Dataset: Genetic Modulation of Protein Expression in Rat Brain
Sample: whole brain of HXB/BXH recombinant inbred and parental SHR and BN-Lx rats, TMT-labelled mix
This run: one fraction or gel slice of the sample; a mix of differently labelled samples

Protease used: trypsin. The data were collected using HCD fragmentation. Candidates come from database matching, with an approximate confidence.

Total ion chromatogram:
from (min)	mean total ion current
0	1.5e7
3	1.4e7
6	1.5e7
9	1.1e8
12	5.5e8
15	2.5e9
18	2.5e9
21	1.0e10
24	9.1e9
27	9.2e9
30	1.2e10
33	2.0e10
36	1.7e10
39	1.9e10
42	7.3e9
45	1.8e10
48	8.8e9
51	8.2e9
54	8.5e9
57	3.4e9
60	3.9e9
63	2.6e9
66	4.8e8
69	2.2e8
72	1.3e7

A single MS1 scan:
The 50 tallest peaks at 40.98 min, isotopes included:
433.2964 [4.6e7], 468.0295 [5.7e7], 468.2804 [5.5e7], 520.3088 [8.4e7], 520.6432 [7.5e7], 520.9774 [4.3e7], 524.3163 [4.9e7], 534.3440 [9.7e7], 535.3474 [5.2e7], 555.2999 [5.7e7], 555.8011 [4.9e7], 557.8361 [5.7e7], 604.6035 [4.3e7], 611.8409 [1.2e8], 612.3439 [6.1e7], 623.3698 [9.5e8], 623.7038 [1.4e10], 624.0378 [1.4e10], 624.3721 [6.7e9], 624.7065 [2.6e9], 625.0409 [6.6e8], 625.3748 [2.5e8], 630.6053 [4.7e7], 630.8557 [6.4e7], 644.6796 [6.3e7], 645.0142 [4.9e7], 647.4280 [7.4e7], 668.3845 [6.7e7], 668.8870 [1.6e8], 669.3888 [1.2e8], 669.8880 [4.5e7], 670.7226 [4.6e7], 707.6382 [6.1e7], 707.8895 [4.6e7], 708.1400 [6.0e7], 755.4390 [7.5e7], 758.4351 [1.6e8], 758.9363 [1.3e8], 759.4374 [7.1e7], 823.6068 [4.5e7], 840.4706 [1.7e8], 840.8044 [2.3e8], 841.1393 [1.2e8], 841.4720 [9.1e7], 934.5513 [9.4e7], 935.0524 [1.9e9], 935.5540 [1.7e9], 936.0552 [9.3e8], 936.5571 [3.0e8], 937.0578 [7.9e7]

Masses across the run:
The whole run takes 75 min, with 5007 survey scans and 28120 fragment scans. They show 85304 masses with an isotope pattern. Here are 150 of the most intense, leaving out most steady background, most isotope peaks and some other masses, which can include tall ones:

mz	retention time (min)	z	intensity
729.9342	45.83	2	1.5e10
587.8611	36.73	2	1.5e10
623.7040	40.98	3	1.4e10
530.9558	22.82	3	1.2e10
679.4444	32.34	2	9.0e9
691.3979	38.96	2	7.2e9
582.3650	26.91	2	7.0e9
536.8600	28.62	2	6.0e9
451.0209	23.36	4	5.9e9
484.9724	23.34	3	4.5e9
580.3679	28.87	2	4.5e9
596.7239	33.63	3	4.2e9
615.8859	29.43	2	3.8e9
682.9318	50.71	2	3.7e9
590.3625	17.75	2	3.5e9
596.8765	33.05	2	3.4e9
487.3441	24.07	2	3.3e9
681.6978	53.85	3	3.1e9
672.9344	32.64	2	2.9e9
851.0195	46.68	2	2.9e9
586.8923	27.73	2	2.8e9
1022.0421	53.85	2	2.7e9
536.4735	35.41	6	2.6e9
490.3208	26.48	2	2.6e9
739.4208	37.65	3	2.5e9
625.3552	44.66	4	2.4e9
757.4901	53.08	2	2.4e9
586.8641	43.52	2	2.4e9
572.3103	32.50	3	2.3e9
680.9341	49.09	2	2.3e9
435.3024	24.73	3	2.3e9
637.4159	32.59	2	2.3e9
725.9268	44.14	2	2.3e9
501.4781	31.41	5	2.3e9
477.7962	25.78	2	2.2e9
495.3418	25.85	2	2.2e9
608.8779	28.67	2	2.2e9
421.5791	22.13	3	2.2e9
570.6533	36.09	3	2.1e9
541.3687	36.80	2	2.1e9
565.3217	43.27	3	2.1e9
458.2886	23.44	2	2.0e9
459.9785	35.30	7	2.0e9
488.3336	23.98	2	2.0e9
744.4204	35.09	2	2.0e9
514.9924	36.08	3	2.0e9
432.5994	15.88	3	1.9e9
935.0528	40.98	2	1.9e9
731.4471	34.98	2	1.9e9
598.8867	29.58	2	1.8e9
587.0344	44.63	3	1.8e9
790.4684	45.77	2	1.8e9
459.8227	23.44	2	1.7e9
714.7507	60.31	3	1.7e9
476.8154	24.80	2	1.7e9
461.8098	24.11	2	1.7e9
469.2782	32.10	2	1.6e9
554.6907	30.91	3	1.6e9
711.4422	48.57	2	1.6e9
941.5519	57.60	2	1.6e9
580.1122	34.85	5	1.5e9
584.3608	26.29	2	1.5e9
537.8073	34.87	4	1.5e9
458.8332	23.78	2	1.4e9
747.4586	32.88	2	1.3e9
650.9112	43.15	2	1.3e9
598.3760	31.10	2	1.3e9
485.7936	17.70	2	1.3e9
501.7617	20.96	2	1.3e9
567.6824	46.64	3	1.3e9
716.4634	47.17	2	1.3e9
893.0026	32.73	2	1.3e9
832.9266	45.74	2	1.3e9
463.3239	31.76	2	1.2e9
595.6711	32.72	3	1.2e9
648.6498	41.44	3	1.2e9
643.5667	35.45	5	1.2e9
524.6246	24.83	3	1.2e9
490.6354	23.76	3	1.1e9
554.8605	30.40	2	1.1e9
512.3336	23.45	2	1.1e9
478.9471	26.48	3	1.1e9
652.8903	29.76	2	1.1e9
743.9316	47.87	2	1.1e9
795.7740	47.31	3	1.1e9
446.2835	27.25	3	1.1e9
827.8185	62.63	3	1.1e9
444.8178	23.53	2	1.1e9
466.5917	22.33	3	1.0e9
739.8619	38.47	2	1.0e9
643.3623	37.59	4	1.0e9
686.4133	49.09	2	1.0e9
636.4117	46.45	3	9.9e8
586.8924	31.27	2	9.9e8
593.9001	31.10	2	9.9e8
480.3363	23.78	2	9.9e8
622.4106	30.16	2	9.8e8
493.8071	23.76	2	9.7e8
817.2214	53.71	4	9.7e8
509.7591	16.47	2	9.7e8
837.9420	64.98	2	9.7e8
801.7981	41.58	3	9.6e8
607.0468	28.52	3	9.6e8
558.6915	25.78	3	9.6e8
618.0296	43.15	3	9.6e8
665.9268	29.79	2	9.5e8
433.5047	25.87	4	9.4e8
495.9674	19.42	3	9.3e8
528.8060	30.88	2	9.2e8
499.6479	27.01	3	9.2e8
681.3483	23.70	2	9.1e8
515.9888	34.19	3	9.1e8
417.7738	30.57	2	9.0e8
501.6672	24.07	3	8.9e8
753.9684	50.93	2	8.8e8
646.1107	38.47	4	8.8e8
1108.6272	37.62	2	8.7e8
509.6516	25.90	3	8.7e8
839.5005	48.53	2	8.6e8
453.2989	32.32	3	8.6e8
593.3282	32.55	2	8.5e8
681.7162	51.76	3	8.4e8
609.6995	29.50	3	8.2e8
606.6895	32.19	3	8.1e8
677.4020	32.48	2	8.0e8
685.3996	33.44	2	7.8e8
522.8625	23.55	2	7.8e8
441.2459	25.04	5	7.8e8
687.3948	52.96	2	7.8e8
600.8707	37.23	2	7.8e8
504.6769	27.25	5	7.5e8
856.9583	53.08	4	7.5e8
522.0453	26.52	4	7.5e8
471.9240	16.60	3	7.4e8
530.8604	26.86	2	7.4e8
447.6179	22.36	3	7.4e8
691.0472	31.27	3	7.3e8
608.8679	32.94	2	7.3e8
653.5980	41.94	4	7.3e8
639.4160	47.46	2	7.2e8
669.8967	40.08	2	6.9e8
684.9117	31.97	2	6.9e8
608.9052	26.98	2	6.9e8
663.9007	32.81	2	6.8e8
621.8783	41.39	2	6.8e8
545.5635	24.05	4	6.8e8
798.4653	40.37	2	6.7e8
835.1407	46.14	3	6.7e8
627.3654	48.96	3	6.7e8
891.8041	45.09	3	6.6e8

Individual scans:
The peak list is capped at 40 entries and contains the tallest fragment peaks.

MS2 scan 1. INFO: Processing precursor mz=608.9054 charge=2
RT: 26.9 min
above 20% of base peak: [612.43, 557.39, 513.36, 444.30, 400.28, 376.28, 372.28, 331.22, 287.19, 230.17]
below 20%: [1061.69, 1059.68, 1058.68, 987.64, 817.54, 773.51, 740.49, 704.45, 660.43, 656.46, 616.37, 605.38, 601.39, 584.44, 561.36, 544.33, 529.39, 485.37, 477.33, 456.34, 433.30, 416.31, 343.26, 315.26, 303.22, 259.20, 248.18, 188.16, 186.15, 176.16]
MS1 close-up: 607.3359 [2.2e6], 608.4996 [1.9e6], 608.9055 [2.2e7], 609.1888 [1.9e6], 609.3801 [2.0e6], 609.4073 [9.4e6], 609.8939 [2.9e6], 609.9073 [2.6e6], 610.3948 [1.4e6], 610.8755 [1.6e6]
Top hit: [TMT6plex]-GILVQTK[TMT6plex], secure
Peak labels:
* 230.17 = tag ion
* 259.20 = a1
* 287.19 = b1
* 372.28 = a2
* 376.28 = y1
* 400.28 = b2
* 477.33 = y2
* 485.37 = a3
* 513.36 = b3
* 584.44 = a4
* 605.38 = y3
* 612.43 = b4
* 704.45 = y4
* 740.49 = b5
* 817.54 = y5

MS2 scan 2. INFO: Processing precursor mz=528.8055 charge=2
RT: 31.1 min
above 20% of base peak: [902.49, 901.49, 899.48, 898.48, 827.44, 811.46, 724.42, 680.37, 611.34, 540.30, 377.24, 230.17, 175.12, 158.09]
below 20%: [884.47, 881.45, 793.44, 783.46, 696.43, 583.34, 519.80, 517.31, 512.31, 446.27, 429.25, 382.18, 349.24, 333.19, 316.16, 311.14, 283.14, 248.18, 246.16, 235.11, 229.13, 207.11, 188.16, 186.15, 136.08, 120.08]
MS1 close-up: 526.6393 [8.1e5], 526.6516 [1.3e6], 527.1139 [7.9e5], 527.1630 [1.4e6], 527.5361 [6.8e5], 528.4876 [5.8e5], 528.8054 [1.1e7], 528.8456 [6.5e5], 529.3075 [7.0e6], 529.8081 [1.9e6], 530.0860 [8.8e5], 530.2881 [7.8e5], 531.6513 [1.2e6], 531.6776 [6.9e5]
Top hit: [TMT6plex]-FYALSAR, secure
Peak labels:
* 120.08 = imm F
* 136.08 = imm Y
* 158.09 = y1-NH3
* 175.12 = y1
* 207.11 = int(YA-CO)
* 229.13 = y2-NH3
* 230.17 = tag ion
* 235.11 = int(YA)
* 246.16 = y2
* 316.16 = y3-NH3
* 333.19 = y3
* 349.24 = a1
* 377.24 = b1
* 429.25 = y4-NH3
* 446.27 = y4
* 512.31 = a2
* 517.31 = y5
* 519.80 = parent-H2O(2+)
* 540.30 = b2
* 583.34 = a3
* 611.34 = b3
* 680.37 = y6
* 696.43 = a4
* 724.42 = b4
* 783.46 = a5
* 793.44 = b5-H2O
* 811.46 = b5

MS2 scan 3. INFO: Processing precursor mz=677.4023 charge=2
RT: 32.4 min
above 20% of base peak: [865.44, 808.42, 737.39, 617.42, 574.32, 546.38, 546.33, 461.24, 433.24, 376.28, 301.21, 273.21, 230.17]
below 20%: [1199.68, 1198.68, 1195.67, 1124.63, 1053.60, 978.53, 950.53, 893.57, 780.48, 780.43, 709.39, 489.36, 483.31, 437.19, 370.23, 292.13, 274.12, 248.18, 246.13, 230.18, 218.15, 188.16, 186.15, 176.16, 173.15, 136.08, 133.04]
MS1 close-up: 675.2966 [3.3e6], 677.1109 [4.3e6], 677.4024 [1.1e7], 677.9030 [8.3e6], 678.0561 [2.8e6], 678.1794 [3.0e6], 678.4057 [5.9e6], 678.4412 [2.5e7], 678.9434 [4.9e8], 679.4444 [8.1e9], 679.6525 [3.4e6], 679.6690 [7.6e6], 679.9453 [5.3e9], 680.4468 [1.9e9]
Top hit: [TMT6plex]-AC[Carbamidomethyl]LYAGIK[TMT6plex], secure
Peak labels:
* 133.04 = imm C(cam)
* 136.08 = imm Y
* 230.17 = tag ion
* 246.13 = int(C[Carbamidomethyl]L-CO)
* 273.21 = a1
* 274.12 = int(C[Carbamidomethyl]L)
* 292.13 = int(YAG)
* 301.21 = b1
* 376.28 = y1
* 433.24 = a2
* 437.19 = int(C[Carbamidomethyl]LY)
* 461.24 = b2
* 489.36 = y2
* 546.33 = a3
* 546.38 = y3
* 574.32 = b3
* 617.42 = y4
* 709.39 = a4
* 737.39 = b4
* 780.43 = a5
* 780.48 = y5
* 808.42 = b5
* 865.44 = b6
* 893.57 = y6
* 950.53 = a7
* 978.53 = b7
* 1053.60 = y7

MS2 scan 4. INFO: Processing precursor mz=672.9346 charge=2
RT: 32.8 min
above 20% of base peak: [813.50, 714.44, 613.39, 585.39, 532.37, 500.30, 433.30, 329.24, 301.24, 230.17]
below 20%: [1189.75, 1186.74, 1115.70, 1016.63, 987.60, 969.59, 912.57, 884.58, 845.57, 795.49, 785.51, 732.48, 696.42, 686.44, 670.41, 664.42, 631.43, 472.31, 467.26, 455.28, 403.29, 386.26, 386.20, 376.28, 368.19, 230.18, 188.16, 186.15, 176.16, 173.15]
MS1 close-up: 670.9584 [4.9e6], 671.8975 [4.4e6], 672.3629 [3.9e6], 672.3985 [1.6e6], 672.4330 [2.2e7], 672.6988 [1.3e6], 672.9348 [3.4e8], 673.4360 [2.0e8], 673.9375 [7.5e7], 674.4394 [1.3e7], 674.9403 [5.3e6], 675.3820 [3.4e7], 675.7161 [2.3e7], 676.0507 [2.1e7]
Top hit: [TMT6plex]-VGNLTVVGK[TMT6plex], secure
Peak labels:
* 230.17 = tag ion
* 301.24 = a1
* 329.24 = b1
* 376.28 = y1
* 386.20 = int(GNLT)
* 386.26 = b2
* 433.30 = y2
* 472.31 = a3
* 500.30 = b3
* 532.37 = y3
* 585.39 = a4
* 613.39 = b4
* 631.43 = y4
* 664.42 = parent-NH3(2+)
* 686.44 = a5
* 696.42 = b5-H2O
* 714.44 = b5
* 732.48 = y5
* 785.51 = a6
* 795.49 = b6-H2O
* 813.50 = b6
* 845.57 = y6
* 884.58 = a7
* 912.57 = b7
* 969.59 = b8
* 1016.63 = y8

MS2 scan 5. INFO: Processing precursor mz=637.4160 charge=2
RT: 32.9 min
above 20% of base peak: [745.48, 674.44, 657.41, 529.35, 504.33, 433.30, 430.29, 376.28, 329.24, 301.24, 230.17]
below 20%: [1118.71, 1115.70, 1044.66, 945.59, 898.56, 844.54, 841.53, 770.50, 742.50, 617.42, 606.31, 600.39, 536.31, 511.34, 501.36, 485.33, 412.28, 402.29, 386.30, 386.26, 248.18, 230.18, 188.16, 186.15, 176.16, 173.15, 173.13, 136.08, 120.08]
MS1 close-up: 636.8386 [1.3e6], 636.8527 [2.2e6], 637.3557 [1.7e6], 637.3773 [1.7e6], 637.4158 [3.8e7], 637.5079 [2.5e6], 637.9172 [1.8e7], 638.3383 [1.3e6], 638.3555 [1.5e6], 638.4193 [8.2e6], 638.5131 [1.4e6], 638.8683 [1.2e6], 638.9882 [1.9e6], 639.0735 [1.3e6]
Top hit: [TMT6plex]-VTVAGLAGK[TMT6plex], secure
Peak labels:
* 230.17 = tag ion
* 301.24 = a1
* 329.24 = b1
* 376.28 = y1
* 402.29 = a2
* 412.28 = b2-H2O
* 430.29 = b2
* 433.30 = y2
* 501.36 = a3
* 504.33 = y3
* 511.34 = b3-H2O
* 529.35 = b3
* 600.39 = b4
* 617.42 = y4
* 657.41 = b5
* 674.44 = y5
* 742.50 = a6
* 745.48 = y6
* 770.50 = b6
* 841.53 = b7
* 844.54 = y7
* 898.56 = b8
* 945.59 = y8

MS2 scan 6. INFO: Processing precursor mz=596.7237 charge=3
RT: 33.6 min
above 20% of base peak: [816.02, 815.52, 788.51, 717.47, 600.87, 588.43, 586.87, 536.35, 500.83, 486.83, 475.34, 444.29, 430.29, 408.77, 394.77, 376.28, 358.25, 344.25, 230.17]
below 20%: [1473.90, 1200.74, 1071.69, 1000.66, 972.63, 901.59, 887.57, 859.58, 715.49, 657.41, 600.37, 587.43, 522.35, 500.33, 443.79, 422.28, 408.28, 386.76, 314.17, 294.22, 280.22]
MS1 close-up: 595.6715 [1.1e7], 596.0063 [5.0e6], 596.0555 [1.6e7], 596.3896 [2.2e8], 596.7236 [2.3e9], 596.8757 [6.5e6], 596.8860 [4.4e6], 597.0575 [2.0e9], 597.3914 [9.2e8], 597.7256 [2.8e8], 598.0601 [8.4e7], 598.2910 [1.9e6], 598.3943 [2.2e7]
Top hit: [TMT6plex]-K[TMT6plex]QTALAELVK[TMT6plex], secure
Peak labels:
* 230.17 = tag ion
* 294.22 = b1(2+)
* 314.17 = int(LAE)
* 358.25 = b2(2+)
* 376.28 = y1
* 408.77 = b3(2+)
* 444.29 = b4(2+)
* 475.34 = y2
* 500.83 = b5(2+)
* 536.35 = b6(2+)
* 587.43 = b1
* 588.43 = y3
* 600.87 = b7(2+)
* 657.41 = b8(2+)
* 715.49 = b2
* 717.47 = y4
* 788.51 = y5
* 859.58 = a4
* 887.57 = b4
* 901.59 = y6
* 972.63 = y7
* 1000.66 = b5
* 1071.69 = b6
* 1200.74 = b7

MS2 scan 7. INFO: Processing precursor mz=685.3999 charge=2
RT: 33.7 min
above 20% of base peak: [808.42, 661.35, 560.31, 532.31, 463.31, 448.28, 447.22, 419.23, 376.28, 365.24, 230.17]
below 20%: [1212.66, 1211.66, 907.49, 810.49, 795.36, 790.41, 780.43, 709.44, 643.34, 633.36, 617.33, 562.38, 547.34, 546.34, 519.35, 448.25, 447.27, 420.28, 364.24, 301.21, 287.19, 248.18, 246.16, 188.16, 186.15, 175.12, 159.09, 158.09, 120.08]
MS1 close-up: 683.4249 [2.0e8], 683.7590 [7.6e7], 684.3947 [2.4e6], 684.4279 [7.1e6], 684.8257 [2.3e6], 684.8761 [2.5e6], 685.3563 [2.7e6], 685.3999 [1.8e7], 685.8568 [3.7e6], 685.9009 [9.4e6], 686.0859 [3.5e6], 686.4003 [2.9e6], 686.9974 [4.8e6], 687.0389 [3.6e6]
Top hit: [TMT6plex]-GC[Carbamidomethyl]LTFVSK[TMT6plex], secure
Peak labels:
* 120.08 = imm F
* 230.17 = tag ion
* 287.19 = b1
* 376.28 = y1
* 419.23 = a2
* 447.22 = b2
* 463.31 = y2
* 532.31 = a3
* 560.31 = b3
* 562.38 = y3
* 633.36 = a4
* 643.34 = b4-H2O
* 661.35 = b4
* 709.44 = y4
* 780.43 = a5
* 790.41 = b5-H2O
* 808.42 = b5
* 810.49 = y5
* 907.49 = b6

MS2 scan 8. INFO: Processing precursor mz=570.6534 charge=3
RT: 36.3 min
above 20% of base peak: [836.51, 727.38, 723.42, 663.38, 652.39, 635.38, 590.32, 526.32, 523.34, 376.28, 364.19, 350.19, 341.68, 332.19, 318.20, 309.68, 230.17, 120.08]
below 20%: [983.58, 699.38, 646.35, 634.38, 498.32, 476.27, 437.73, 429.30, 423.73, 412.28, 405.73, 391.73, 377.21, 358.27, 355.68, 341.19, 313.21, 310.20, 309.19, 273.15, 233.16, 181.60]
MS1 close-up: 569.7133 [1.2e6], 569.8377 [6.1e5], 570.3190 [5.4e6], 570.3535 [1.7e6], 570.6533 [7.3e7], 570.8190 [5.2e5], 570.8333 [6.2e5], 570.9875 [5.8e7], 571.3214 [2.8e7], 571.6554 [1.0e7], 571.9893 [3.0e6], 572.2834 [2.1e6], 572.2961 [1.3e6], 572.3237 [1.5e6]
Top hit: [TMT6plex]-M[Oxidation]VNHFIAEFK[TMT6plex], secure
Peak labels:
* 120.08 = imm F
* 230.17 = tag ion
* 355.68 = b4-NH3(2+)
* 358.27 = y1-H2O
* 364.19 = b4(2+)
* 376.28 = y1
* 377.21 = b1
* 412.28 = b2-CH4SO
* 437.73 = b5(2+)
* 476.27 = b2
* 523.34 = y2
* 526.32 = b3-CH4SO
* 590.32 = b3
* 634.38 = y3-H2O
* 652.39 = y3
* 663.38 = b4-CH4SO
* 699.38 = a4
* 723.42 = y4
* 727.38 = b4
* 836.51 = y5
* 983.58 = y6

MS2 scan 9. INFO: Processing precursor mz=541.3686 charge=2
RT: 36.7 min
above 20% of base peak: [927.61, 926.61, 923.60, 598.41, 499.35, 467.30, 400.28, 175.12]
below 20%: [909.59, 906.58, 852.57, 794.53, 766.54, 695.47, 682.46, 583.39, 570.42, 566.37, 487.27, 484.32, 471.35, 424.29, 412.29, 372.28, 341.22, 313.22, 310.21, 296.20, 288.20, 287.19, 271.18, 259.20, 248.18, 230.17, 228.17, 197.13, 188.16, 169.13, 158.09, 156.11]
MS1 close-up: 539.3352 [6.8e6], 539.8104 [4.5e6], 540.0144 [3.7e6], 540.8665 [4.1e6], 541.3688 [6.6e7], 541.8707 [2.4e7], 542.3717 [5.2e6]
Top hit: [TMT6plex]-GLVVPVIR, secure
Peak labels:
* 158.09 = y1-NH3
* 169.13 = int(VP-CO)
* 175.12 = y1
* 197.13 = int(VP)
* 230.17 = tag ion
* 259.20 = a1
* 271.18 = y2-NH3
* 287.19 = b1
* 288.20 = y2
* 296.20 = int(VVP)
* 310.21 = int(PVI)
* 372.28 = a2
* 400.28 = b2
* 467.30 = y4-NH3
* 471.35 = a3
* 484.32 = y4
* 499.35 = b3
* 566.37 = y5-NH3
* 570.42 = a4
* 583.39 = y5
* 598.41 = b4
* 682.46 = y6
* 695.47 = b5
* 766.54 = a6
* 794.53 = b6

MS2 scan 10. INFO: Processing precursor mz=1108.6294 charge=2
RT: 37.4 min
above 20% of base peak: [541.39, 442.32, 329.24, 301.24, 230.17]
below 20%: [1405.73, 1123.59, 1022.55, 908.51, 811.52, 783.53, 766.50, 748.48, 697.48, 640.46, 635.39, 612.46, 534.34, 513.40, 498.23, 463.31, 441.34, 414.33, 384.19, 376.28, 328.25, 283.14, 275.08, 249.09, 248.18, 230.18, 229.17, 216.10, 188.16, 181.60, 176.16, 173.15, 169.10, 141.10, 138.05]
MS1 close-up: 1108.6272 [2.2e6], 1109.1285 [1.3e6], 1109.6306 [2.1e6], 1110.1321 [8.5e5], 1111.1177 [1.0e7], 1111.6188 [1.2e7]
Top hit: [TMT6plex]-VIVVGNPANTNC[Carbamidomethyl]LTASK[TMT6plex], secure
Peak labels:
* 141.10 = int(PA-CO)
* 169.10 = int(PA)
* 216.10 = int(NT)
* 230.17 = tag ion
* 275.08 = int(NC[Carbamidomethyl])
* 283.14 = int(NPA)
* 301.24 = a1
* 329.24 = b1
* 376.28 = y1
* 384.19 = int(PANT)
* 414.33 = a2
* 442.32 = b2
* 463.31 = y2
* 498.23 = int(PANTN)
* 513.40 = a3
* 534.34 = y3
* 541.39 = b3
* 612.46 = a4
* 635.39 = y4
* 640.46 = b4
* 697.48 = b5
* 748.48 = y5
* 783.53 = a6
* 811.52 = b6
* 908.51 = y6
* 1022.55 = y7
* 1123.59 = y8
* 1405.73 = y11

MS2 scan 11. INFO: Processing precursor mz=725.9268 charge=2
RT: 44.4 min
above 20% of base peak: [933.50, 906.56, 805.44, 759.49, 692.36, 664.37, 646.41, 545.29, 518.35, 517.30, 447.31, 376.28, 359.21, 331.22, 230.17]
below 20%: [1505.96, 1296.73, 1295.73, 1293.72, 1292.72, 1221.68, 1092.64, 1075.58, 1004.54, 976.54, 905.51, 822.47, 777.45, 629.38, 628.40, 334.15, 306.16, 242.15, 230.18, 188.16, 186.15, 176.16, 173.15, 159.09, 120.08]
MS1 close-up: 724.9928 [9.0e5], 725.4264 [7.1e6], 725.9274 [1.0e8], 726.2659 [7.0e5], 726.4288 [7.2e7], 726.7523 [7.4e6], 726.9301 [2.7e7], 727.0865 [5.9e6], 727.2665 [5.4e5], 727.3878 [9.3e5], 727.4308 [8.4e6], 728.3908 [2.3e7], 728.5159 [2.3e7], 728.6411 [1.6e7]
Top hit: [TMT6plex]-EWFLQAAK[TMT6plex], secure
Peak labels:
* 120.08 = imm F
* 159.09 = imm W
* 230.17 = tag ion
* 242.15 = int(LQ)
* 306.16 = int(WF-CO)
* 331.22 = a1
* 334.15 = int(WF)
* 359.21 = b1
* 376.28 = y1
* 447.31 = y2
* 517.30 = a2
* 518.35 = y3
* 545.29 = b2
* 628.40 = y4-H2O
* 629.38 = y4-NH3
* 646.41 = y4
* 664.37 = a3
* 692.36 = b3
* 759.49 = y5
* 777.45 = a4
* 805.44 = b4
* 905.51 = a5
* 906.56 = y6
* 933.50 = b5
* 976.54 = a6
* 1004.54 = b6
* 1075.58 = b7
* 1092.64 = y7

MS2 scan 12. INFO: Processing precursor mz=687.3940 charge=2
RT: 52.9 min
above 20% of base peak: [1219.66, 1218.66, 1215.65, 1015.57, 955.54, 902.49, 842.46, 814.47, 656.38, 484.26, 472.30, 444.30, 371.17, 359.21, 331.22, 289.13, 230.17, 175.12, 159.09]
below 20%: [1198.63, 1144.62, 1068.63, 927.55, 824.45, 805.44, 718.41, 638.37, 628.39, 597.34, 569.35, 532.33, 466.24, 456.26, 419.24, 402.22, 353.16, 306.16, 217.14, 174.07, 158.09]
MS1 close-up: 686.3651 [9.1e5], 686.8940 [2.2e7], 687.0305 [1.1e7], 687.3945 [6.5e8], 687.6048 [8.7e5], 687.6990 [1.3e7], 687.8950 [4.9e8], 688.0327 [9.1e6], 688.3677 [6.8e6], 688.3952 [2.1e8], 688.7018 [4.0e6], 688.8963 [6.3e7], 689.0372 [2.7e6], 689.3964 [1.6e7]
Top hit: [TMT6plex]-ELPSWILMR, secure
Peak labels:
* 158.09 = y1-NH3
* 159.09 = imm W
* 175.12 = y1
* 230.17 = tag ion
* 289.13 = y2-NH3
* 306.16 = y2
* 331.22 = a1
* 353.16 = int(PSW-H2O)
* 359.21 = b1
* 371.17 = int(PSW)
* 402.22 = y3-NH3
* 419.24 = y3
* 444.30 = a2
* 472.30 = b2
* 484.26 = int(LPSW)
* 532.33 = y4
* 569.35 = b3
* 597.34 = int(PSWIL)
* 628.39 = a4
* 638.37 = b4-H2O
* 656.38 = b4
* 718.41 = y5
* 805.44 = y6
* 814.47 = a5
* 824.45 = b5-H2O
* 842.46 = b5
* 902.49 = y7
* 927.55 = a6
* 955.54 = b6
* 1015.57 = y8
* 1068.63 = b7

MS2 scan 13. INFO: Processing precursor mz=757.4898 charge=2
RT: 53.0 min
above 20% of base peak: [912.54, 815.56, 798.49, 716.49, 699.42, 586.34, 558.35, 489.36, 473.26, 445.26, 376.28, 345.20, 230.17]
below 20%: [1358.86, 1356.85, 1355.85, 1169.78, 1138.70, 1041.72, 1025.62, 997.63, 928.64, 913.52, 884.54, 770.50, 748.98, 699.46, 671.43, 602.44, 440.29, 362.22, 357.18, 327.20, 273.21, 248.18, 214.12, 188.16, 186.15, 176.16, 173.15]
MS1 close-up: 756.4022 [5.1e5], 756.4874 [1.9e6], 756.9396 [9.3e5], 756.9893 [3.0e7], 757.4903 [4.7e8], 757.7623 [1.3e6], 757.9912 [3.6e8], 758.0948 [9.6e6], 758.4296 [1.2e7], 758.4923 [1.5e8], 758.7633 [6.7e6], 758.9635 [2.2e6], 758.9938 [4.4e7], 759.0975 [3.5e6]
Top hit: [TMT6plex]-DQLIVNLLK[TMT6plex], secure
Peak labels:
* 214.12 = int(VN)
* 230.17 = tag ion
* 327.20 = int(IVN)
* 345.20 = b1
* 376.28 = y1
* 440.29 = int(LIVN)
* 445.26 = a2
* 473.26 = b2
* 489.36 = y2
* 558.35 = a3
* 586.34 = b3
* 602.44 = y3
* 671.43 = a4
* 699.42 = b4
* 699.46 = y4-NH3
* 716.49 = y4
* 748.98 = parent-NH3(2+)
* 770.50 = a5
* 798.49 = b5
* 815.56 = y5
* 884.54 = a6
* 912.54 = b6
* 928.64 = y6
* 997.63 = a7
* 1025.62 = b7
* 1041.72 = y7
* 1138.70 = b8
* 1169.78 = y8

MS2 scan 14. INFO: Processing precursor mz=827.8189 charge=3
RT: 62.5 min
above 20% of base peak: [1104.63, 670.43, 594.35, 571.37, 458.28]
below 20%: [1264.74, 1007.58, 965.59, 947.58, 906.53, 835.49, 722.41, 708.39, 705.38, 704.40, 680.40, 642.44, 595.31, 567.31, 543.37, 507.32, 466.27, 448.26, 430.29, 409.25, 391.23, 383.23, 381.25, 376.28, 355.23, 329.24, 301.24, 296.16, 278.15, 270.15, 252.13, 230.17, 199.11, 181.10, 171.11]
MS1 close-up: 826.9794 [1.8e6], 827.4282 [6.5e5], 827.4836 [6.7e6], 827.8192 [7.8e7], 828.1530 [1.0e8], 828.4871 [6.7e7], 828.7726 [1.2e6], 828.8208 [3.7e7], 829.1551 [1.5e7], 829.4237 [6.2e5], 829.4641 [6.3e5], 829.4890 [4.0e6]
Top hit: [TMT6plex]-VELVPPTLGEIPTAIQSMK[TMT6plex], secure
Peak labels:
* 171.11 = int(LG)
* 181.10 = int(PT-H2O)
* 199.11 = int(PT)
* 230.17 = tag ion
* 252.13 = int(PTA-H2O)
* 270.15 = int(PTA)
* 278.15 = int(PPT-H2O)
* 296.16 = int(PPT)
* 301.24 = a1
* 329.24 = b1
* 376.28 = y1
* 383.23 = int(IPTA)
* 409.25 = y5-H2O(2+)
* 430.29 = a2
* 458.28 = b2
* 466.27 = int(PPTLG)
* 507.32 = y2
* 543.37 = a3
* 571.37 = b3
* 594.35 = y3
* 595.31 = int(PPTLGE)
* 642.44 = a4
* 670.43 = b4
* 704.40 = y4-H2O
* 705.38 = y4-NH3
* 722.41 = y4
* 835.49 = y5
* 906.53 = y6
* 947.58 = b7-H2O
* 965.59 = b7
* 1007.58 = y7
* 1104.63 = y8
* 1264.74 = b10

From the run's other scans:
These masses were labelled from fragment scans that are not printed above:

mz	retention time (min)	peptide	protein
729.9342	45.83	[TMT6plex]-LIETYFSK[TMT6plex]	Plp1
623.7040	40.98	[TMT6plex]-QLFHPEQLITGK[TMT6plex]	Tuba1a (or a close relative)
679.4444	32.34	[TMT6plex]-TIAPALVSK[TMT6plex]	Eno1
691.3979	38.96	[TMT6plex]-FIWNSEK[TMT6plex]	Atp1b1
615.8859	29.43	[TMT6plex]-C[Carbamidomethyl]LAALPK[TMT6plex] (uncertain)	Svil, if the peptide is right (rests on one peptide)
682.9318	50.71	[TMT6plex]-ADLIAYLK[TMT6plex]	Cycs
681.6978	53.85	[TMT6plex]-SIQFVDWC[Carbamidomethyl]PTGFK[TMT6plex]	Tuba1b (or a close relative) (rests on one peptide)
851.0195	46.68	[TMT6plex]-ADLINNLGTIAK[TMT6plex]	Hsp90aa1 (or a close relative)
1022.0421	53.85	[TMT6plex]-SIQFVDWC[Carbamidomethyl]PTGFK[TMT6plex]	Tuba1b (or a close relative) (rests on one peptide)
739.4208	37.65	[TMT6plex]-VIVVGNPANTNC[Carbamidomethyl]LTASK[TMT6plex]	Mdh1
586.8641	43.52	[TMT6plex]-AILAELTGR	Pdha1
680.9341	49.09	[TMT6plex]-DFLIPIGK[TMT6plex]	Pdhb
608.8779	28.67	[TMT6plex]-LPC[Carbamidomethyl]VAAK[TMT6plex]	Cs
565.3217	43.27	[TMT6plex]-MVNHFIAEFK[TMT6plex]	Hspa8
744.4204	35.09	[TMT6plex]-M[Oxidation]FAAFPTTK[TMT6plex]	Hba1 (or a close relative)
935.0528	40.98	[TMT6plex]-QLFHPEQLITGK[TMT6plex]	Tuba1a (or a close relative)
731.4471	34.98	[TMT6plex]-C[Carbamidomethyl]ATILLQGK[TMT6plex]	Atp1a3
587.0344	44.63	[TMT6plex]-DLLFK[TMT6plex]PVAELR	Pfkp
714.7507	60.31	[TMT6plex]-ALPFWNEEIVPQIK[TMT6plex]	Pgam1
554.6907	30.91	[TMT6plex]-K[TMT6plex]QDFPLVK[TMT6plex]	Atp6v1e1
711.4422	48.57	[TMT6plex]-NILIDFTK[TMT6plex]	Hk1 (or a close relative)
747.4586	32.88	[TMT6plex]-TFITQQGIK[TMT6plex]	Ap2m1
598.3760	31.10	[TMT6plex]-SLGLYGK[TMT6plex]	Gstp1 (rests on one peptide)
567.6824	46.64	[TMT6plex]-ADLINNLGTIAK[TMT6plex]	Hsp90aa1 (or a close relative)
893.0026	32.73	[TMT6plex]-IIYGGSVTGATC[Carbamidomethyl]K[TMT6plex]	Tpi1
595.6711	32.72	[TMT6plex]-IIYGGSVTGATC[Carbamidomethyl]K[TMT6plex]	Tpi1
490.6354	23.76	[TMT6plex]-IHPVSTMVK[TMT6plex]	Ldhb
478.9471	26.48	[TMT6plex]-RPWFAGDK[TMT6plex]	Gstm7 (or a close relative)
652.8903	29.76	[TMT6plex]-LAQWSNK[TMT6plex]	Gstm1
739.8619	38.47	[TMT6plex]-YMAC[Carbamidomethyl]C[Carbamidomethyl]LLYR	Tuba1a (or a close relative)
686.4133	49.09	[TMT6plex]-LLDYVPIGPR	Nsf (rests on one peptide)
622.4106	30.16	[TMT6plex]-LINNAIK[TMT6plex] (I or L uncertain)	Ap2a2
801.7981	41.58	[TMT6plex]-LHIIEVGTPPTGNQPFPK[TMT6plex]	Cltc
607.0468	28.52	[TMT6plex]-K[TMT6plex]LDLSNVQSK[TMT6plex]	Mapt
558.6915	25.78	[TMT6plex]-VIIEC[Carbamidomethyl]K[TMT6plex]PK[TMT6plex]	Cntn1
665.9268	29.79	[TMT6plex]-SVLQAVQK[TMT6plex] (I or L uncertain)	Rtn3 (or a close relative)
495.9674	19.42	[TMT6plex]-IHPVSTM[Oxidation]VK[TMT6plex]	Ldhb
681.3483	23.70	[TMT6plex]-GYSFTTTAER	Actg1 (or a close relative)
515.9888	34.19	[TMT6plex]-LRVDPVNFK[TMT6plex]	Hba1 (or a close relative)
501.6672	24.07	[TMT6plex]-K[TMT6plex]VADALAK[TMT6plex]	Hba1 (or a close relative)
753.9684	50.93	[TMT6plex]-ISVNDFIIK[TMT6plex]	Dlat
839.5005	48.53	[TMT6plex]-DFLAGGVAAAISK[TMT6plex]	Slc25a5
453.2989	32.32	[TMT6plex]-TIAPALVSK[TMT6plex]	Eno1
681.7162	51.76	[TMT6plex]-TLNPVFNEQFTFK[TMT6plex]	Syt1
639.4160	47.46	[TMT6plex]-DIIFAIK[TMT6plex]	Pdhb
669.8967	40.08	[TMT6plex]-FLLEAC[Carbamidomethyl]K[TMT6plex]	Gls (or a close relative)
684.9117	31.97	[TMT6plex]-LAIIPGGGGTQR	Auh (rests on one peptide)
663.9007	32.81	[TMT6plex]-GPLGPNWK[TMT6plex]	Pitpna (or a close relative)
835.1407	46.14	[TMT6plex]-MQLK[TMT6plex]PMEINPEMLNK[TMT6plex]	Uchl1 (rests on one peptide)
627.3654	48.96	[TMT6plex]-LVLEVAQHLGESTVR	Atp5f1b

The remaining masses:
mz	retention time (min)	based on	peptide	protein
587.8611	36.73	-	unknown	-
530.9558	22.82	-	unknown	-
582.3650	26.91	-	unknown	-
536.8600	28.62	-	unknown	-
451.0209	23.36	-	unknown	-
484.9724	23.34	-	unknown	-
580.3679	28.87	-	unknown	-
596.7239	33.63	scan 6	[TMT6plex]-K[TMT6plex]QTALAELVK[TMT6plex]	Alb
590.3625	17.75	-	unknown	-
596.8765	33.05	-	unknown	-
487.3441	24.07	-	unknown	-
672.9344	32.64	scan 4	[TMT6plex]-VGNLTVVGK[TMT6plex]	Got1
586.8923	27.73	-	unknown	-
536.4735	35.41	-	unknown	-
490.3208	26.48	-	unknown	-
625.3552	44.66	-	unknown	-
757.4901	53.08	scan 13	[TMT6plex]-DQLIVNLLK[TMT6plex]	Ldha
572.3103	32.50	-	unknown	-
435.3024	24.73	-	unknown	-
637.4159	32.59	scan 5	[TMT6plex]-VTVAGLAGK[TMT6plex]	Park7
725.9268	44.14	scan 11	[TMT6plex]-EWFLQAAK[TMT6plex]	Gpi
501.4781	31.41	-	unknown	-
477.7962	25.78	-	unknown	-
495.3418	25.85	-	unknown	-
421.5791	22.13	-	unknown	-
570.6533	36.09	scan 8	[TMT6plex]-M[Oxidation]VNHFIAEFK[TMT6plex]	Hspa8
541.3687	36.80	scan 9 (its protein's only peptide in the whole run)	[TMT6plex]-GLVVPVIR	Dlst (rests on one peptide)
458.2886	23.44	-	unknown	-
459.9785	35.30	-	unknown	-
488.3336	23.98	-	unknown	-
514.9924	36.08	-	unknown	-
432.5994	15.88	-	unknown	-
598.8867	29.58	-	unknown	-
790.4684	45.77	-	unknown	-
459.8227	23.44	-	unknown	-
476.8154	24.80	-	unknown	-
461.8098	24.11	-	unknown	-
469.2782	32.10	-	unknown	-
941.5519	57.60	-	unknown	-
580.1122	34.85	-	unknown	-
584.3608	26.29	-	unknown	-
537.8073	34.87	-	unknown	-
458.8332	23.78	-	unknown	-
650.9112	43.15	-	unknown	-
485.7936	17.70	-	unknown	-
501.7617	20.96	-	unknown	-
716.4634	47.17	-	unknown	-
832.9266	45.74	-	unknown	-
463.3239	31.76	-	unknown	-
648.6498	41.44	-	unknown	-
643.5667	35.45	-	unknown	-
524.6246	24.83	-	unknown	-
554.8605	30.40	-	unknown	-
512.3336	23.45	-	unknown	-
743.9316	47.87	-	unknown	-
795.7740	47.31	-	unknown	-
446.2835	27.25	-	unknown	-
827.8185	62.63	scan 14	[TMT6plex]-VELVPPTLGEIPTAIQSMK[TMT6plex]	Atp5mg
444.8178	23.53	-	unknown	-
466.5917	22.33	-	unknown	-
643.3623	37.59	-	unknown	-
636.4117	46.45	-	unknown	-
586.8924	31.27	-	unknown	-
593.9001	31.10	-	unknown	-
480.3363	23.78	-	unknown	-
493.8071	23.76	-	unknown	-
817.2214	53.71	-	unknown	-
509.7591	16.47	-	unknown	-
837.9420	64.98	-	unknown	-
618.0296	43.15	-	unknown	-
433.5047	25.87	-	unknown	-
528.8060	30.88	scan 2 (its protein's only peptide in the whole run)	[TMT6plex]-FYALSAR	Calr (rests on one peptide)
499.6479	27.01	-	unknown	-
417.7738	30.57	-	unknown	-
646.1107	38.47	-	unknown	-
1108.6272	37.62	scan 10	[TMT6plex]-VIVVGNPANTNC[Carbamidomethyl]LTASK[TMT6plex]	Mdh1
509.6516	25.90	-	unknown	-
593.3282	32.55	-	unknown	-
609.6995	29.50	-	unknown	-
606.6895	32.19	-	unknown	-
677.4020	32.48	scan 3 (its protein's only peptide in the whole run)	[TMT6plex]-AC[Carbamidomethyl]LYAGIK[TMT6plex]	Glul (rests on one peptide)
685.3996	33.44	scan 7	[TMT6plex]-GC[Carbamidomethyl]LTFVSK[TMT6plex]	Arpc1a
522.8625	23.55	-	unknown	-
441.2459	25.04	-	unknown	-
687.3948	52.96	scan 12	[TMT6plex]-ELPSWILMR	Atp5mf
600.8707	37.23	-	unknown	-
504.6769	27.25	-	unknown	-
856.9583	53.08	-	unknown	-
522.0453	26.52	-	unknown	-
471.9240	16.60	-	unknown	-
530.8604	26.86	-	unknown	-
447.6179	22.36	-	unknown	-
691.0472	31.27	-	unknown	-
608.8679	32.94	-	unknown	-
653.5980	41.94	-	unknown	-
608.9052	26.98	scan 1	[TMT6plex]-GILVQTK[TMT6plex]	H4f3
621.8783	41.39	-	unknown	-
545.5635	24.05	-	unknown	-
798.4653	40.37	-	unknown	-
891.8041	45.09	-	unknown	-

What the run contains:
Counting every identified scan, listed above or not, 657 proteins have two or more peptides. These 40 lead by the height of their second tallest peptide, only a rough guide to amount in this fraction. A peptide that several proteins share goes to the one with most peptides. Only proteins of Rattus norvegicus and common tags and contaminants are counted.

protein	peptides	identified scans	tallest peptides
Tubulin alpha-1A chain (Tuba1a, P68370) (or a close relative)	14	73	1.4e10 1.0e9 4.1e8
Hemoglobin subunit alpha-1/2 (Hba1, P01946)	6	12	2.0e9 9.1e8 8.9e8
Pyruvate dehydrogenase E1 component subunit beta, mitochondrial (Pdhb, P49432)	4	9	2.3e9 7.2e8 5.4e7
Glucose-6-phosphate isomerase (Gpi, Q6P6V0)	4	7	2.3e9 6.0e8 2.8e8
Clathrin heavy chain 1 (Cltc, P11442)	10	12	9.6e8 5.0e8 6.3e7
Parkinson disease protein 7 homolog (Park7, O88767)	3	4	2.3e9 4.5e8 2.8e7
Cytochrome c oxidase subunit 4 isoform 1, mitochondrial (Cox4i1, P10888)	2	3	4.6e8 4.3e8
Heat shock protein HSP 90-alpha (Hsp90aa1, P82995)	8	15	2.9e9 3.9e8 1.7e7
Pyruvate dehydrogenase E1 component subunit alpha, somatic form, mitochondrial (Pdha1, P26284)	5	7	2.4e9 3.5e8 1.2e7
Actin-related protein 3 (Actr3, Q4V7C7)	4	12	3.8e8 3.4e8 6.3e7
Dihydrolipoyllysine-residue acetyltransferase component of pyruvate dehydrogenase complex, mitochondrial (Dlat, P08461)	6	9	8.8e8 3.4e8 3.7e7
Cytoplasmic dynein 1 heavy chain 1 (Dync1h1, P38650)	9	14	2.8e8 2.8e8 2.7e8
Large ribosomal subunit protein eL28 (Rpl28, P17702)	2	3	3.7e8 2.8e8
Dihydropyrimidinase-related protein 2 (Dpysl2, P47942)	7	12	3.0e9 2.5e8 2.0e7
ATP-dependent 6-phosphofructokinase, platelet type (Pfkp, P47860)	7	11	1.8e9 2.5e8 4.5e7
AP-2 complex subunit alpha (Ap2a1, A6JAU3)	6	9	5.8e8 2.3e8 1.5e7
Phosphatidylinositol transfer protein alpha isoform (Pitpna, P16446)	2	3	6.8e8 2.1e8
Sodium/potassium-transporting ATPase subunit alpha-3 (Atp1a3, P06687)	14	17	1.9e9 2.0e8 1.6e8
60 kDa heat shock protein, mitochondrial (Hspd1, P63039)	4	14	2.0e8 2.0e8 1.1e8
Non-selective voltage-gated ion channel VDAC3 (Vdac3, Q9R1Z0)	3	7	3.9e8 1.9e8 1.2e8
Synaptojanin-1 (Synj1, Q62910)	3	6	3.7e8 1.9e8 2.9e7
Aldehyde dehydrogenase, mitochondrial (Aldh2, P11884)	2	2	2.0e8 1.9e8
AP-2 complex subunit alpha-2 (Ap2a2, P18484)	6	8	9.8e8 1.8e8 2.4e7
Reticulon-3 (Rtn3, Q6RJR6)	2	3	9.5e8 1.8e8
Cullin-associated NEDD8-dissociated protein 1 (Cand1, P97536)	7	12	2.6e8 1.6e8 9.1e7
Sodium/potassium-transporting ATPase subunit beta-1 (Atp1b1, P07340)	3	9	7.2e9 1.6e8 1.0e8
Cytoplasmic FMR1-interacting protein (Cyfip2, A0A0G2JT63)	7	11	3.1e8 1.5e8 9.1e7
Metabotropic glycine receptor (Gpr158, D4A6L0)	3	3	2.1e8 1.5e8 4.7e7
Glyceraldehyde-3-phosphate dehydrogenase (Gapdh, P04797)	8	18	3.1e8 1.4e8 6.6e7
Albumin (Alb, P02770)	8	11	4.2e9 1.4e8 6.8e7
Myc box-dependent-interacting protein 1 (Bin1, O08839)	4	8	1.8e8 1.3e8 7.7e6
Aminopeptidase (Npepps, F1M9V7)	5	11	4.6e8 1.2e8 2.0e7
T-complex protein 1 subunit alpha (Tcp1, P28480)	4	7	1.3e8 1.2e8 1.1e8
Alcohol dehydrogenase class-3 (Adh5, P12711)	4	5	6.5e8 1.2e8 1.0e7
V-type proton ATPase 116 kDa subunit a 1 (Atp6v0a1, P25286)	3	3	1.8e8 1.2e8 5.3e7
Phosphoglycerate kinase 1 (Pgk1, P16617)	5	8	2.3e8 1.1e8 5.8e7
Glutathione S-transferase Mu 5 (Gstm5, Q9Z1B2)	3	6	1.7e8 1.1e8 4.1e7
Leucine-rich PPR motif-containing protein, mitochondrial (Lrpprc, Q5SGE0)	5	5	1.3e8 1.1e8 2.4e6
COP9 signalosome complex subunit 2 (Cops2, P61203)	3	3	1.7e8 1.1e8 1.3e6
Aspartyl aminopeptidase (Dnpep, A6JW17)	3	3	3.6e8 1.0e8 4.6e6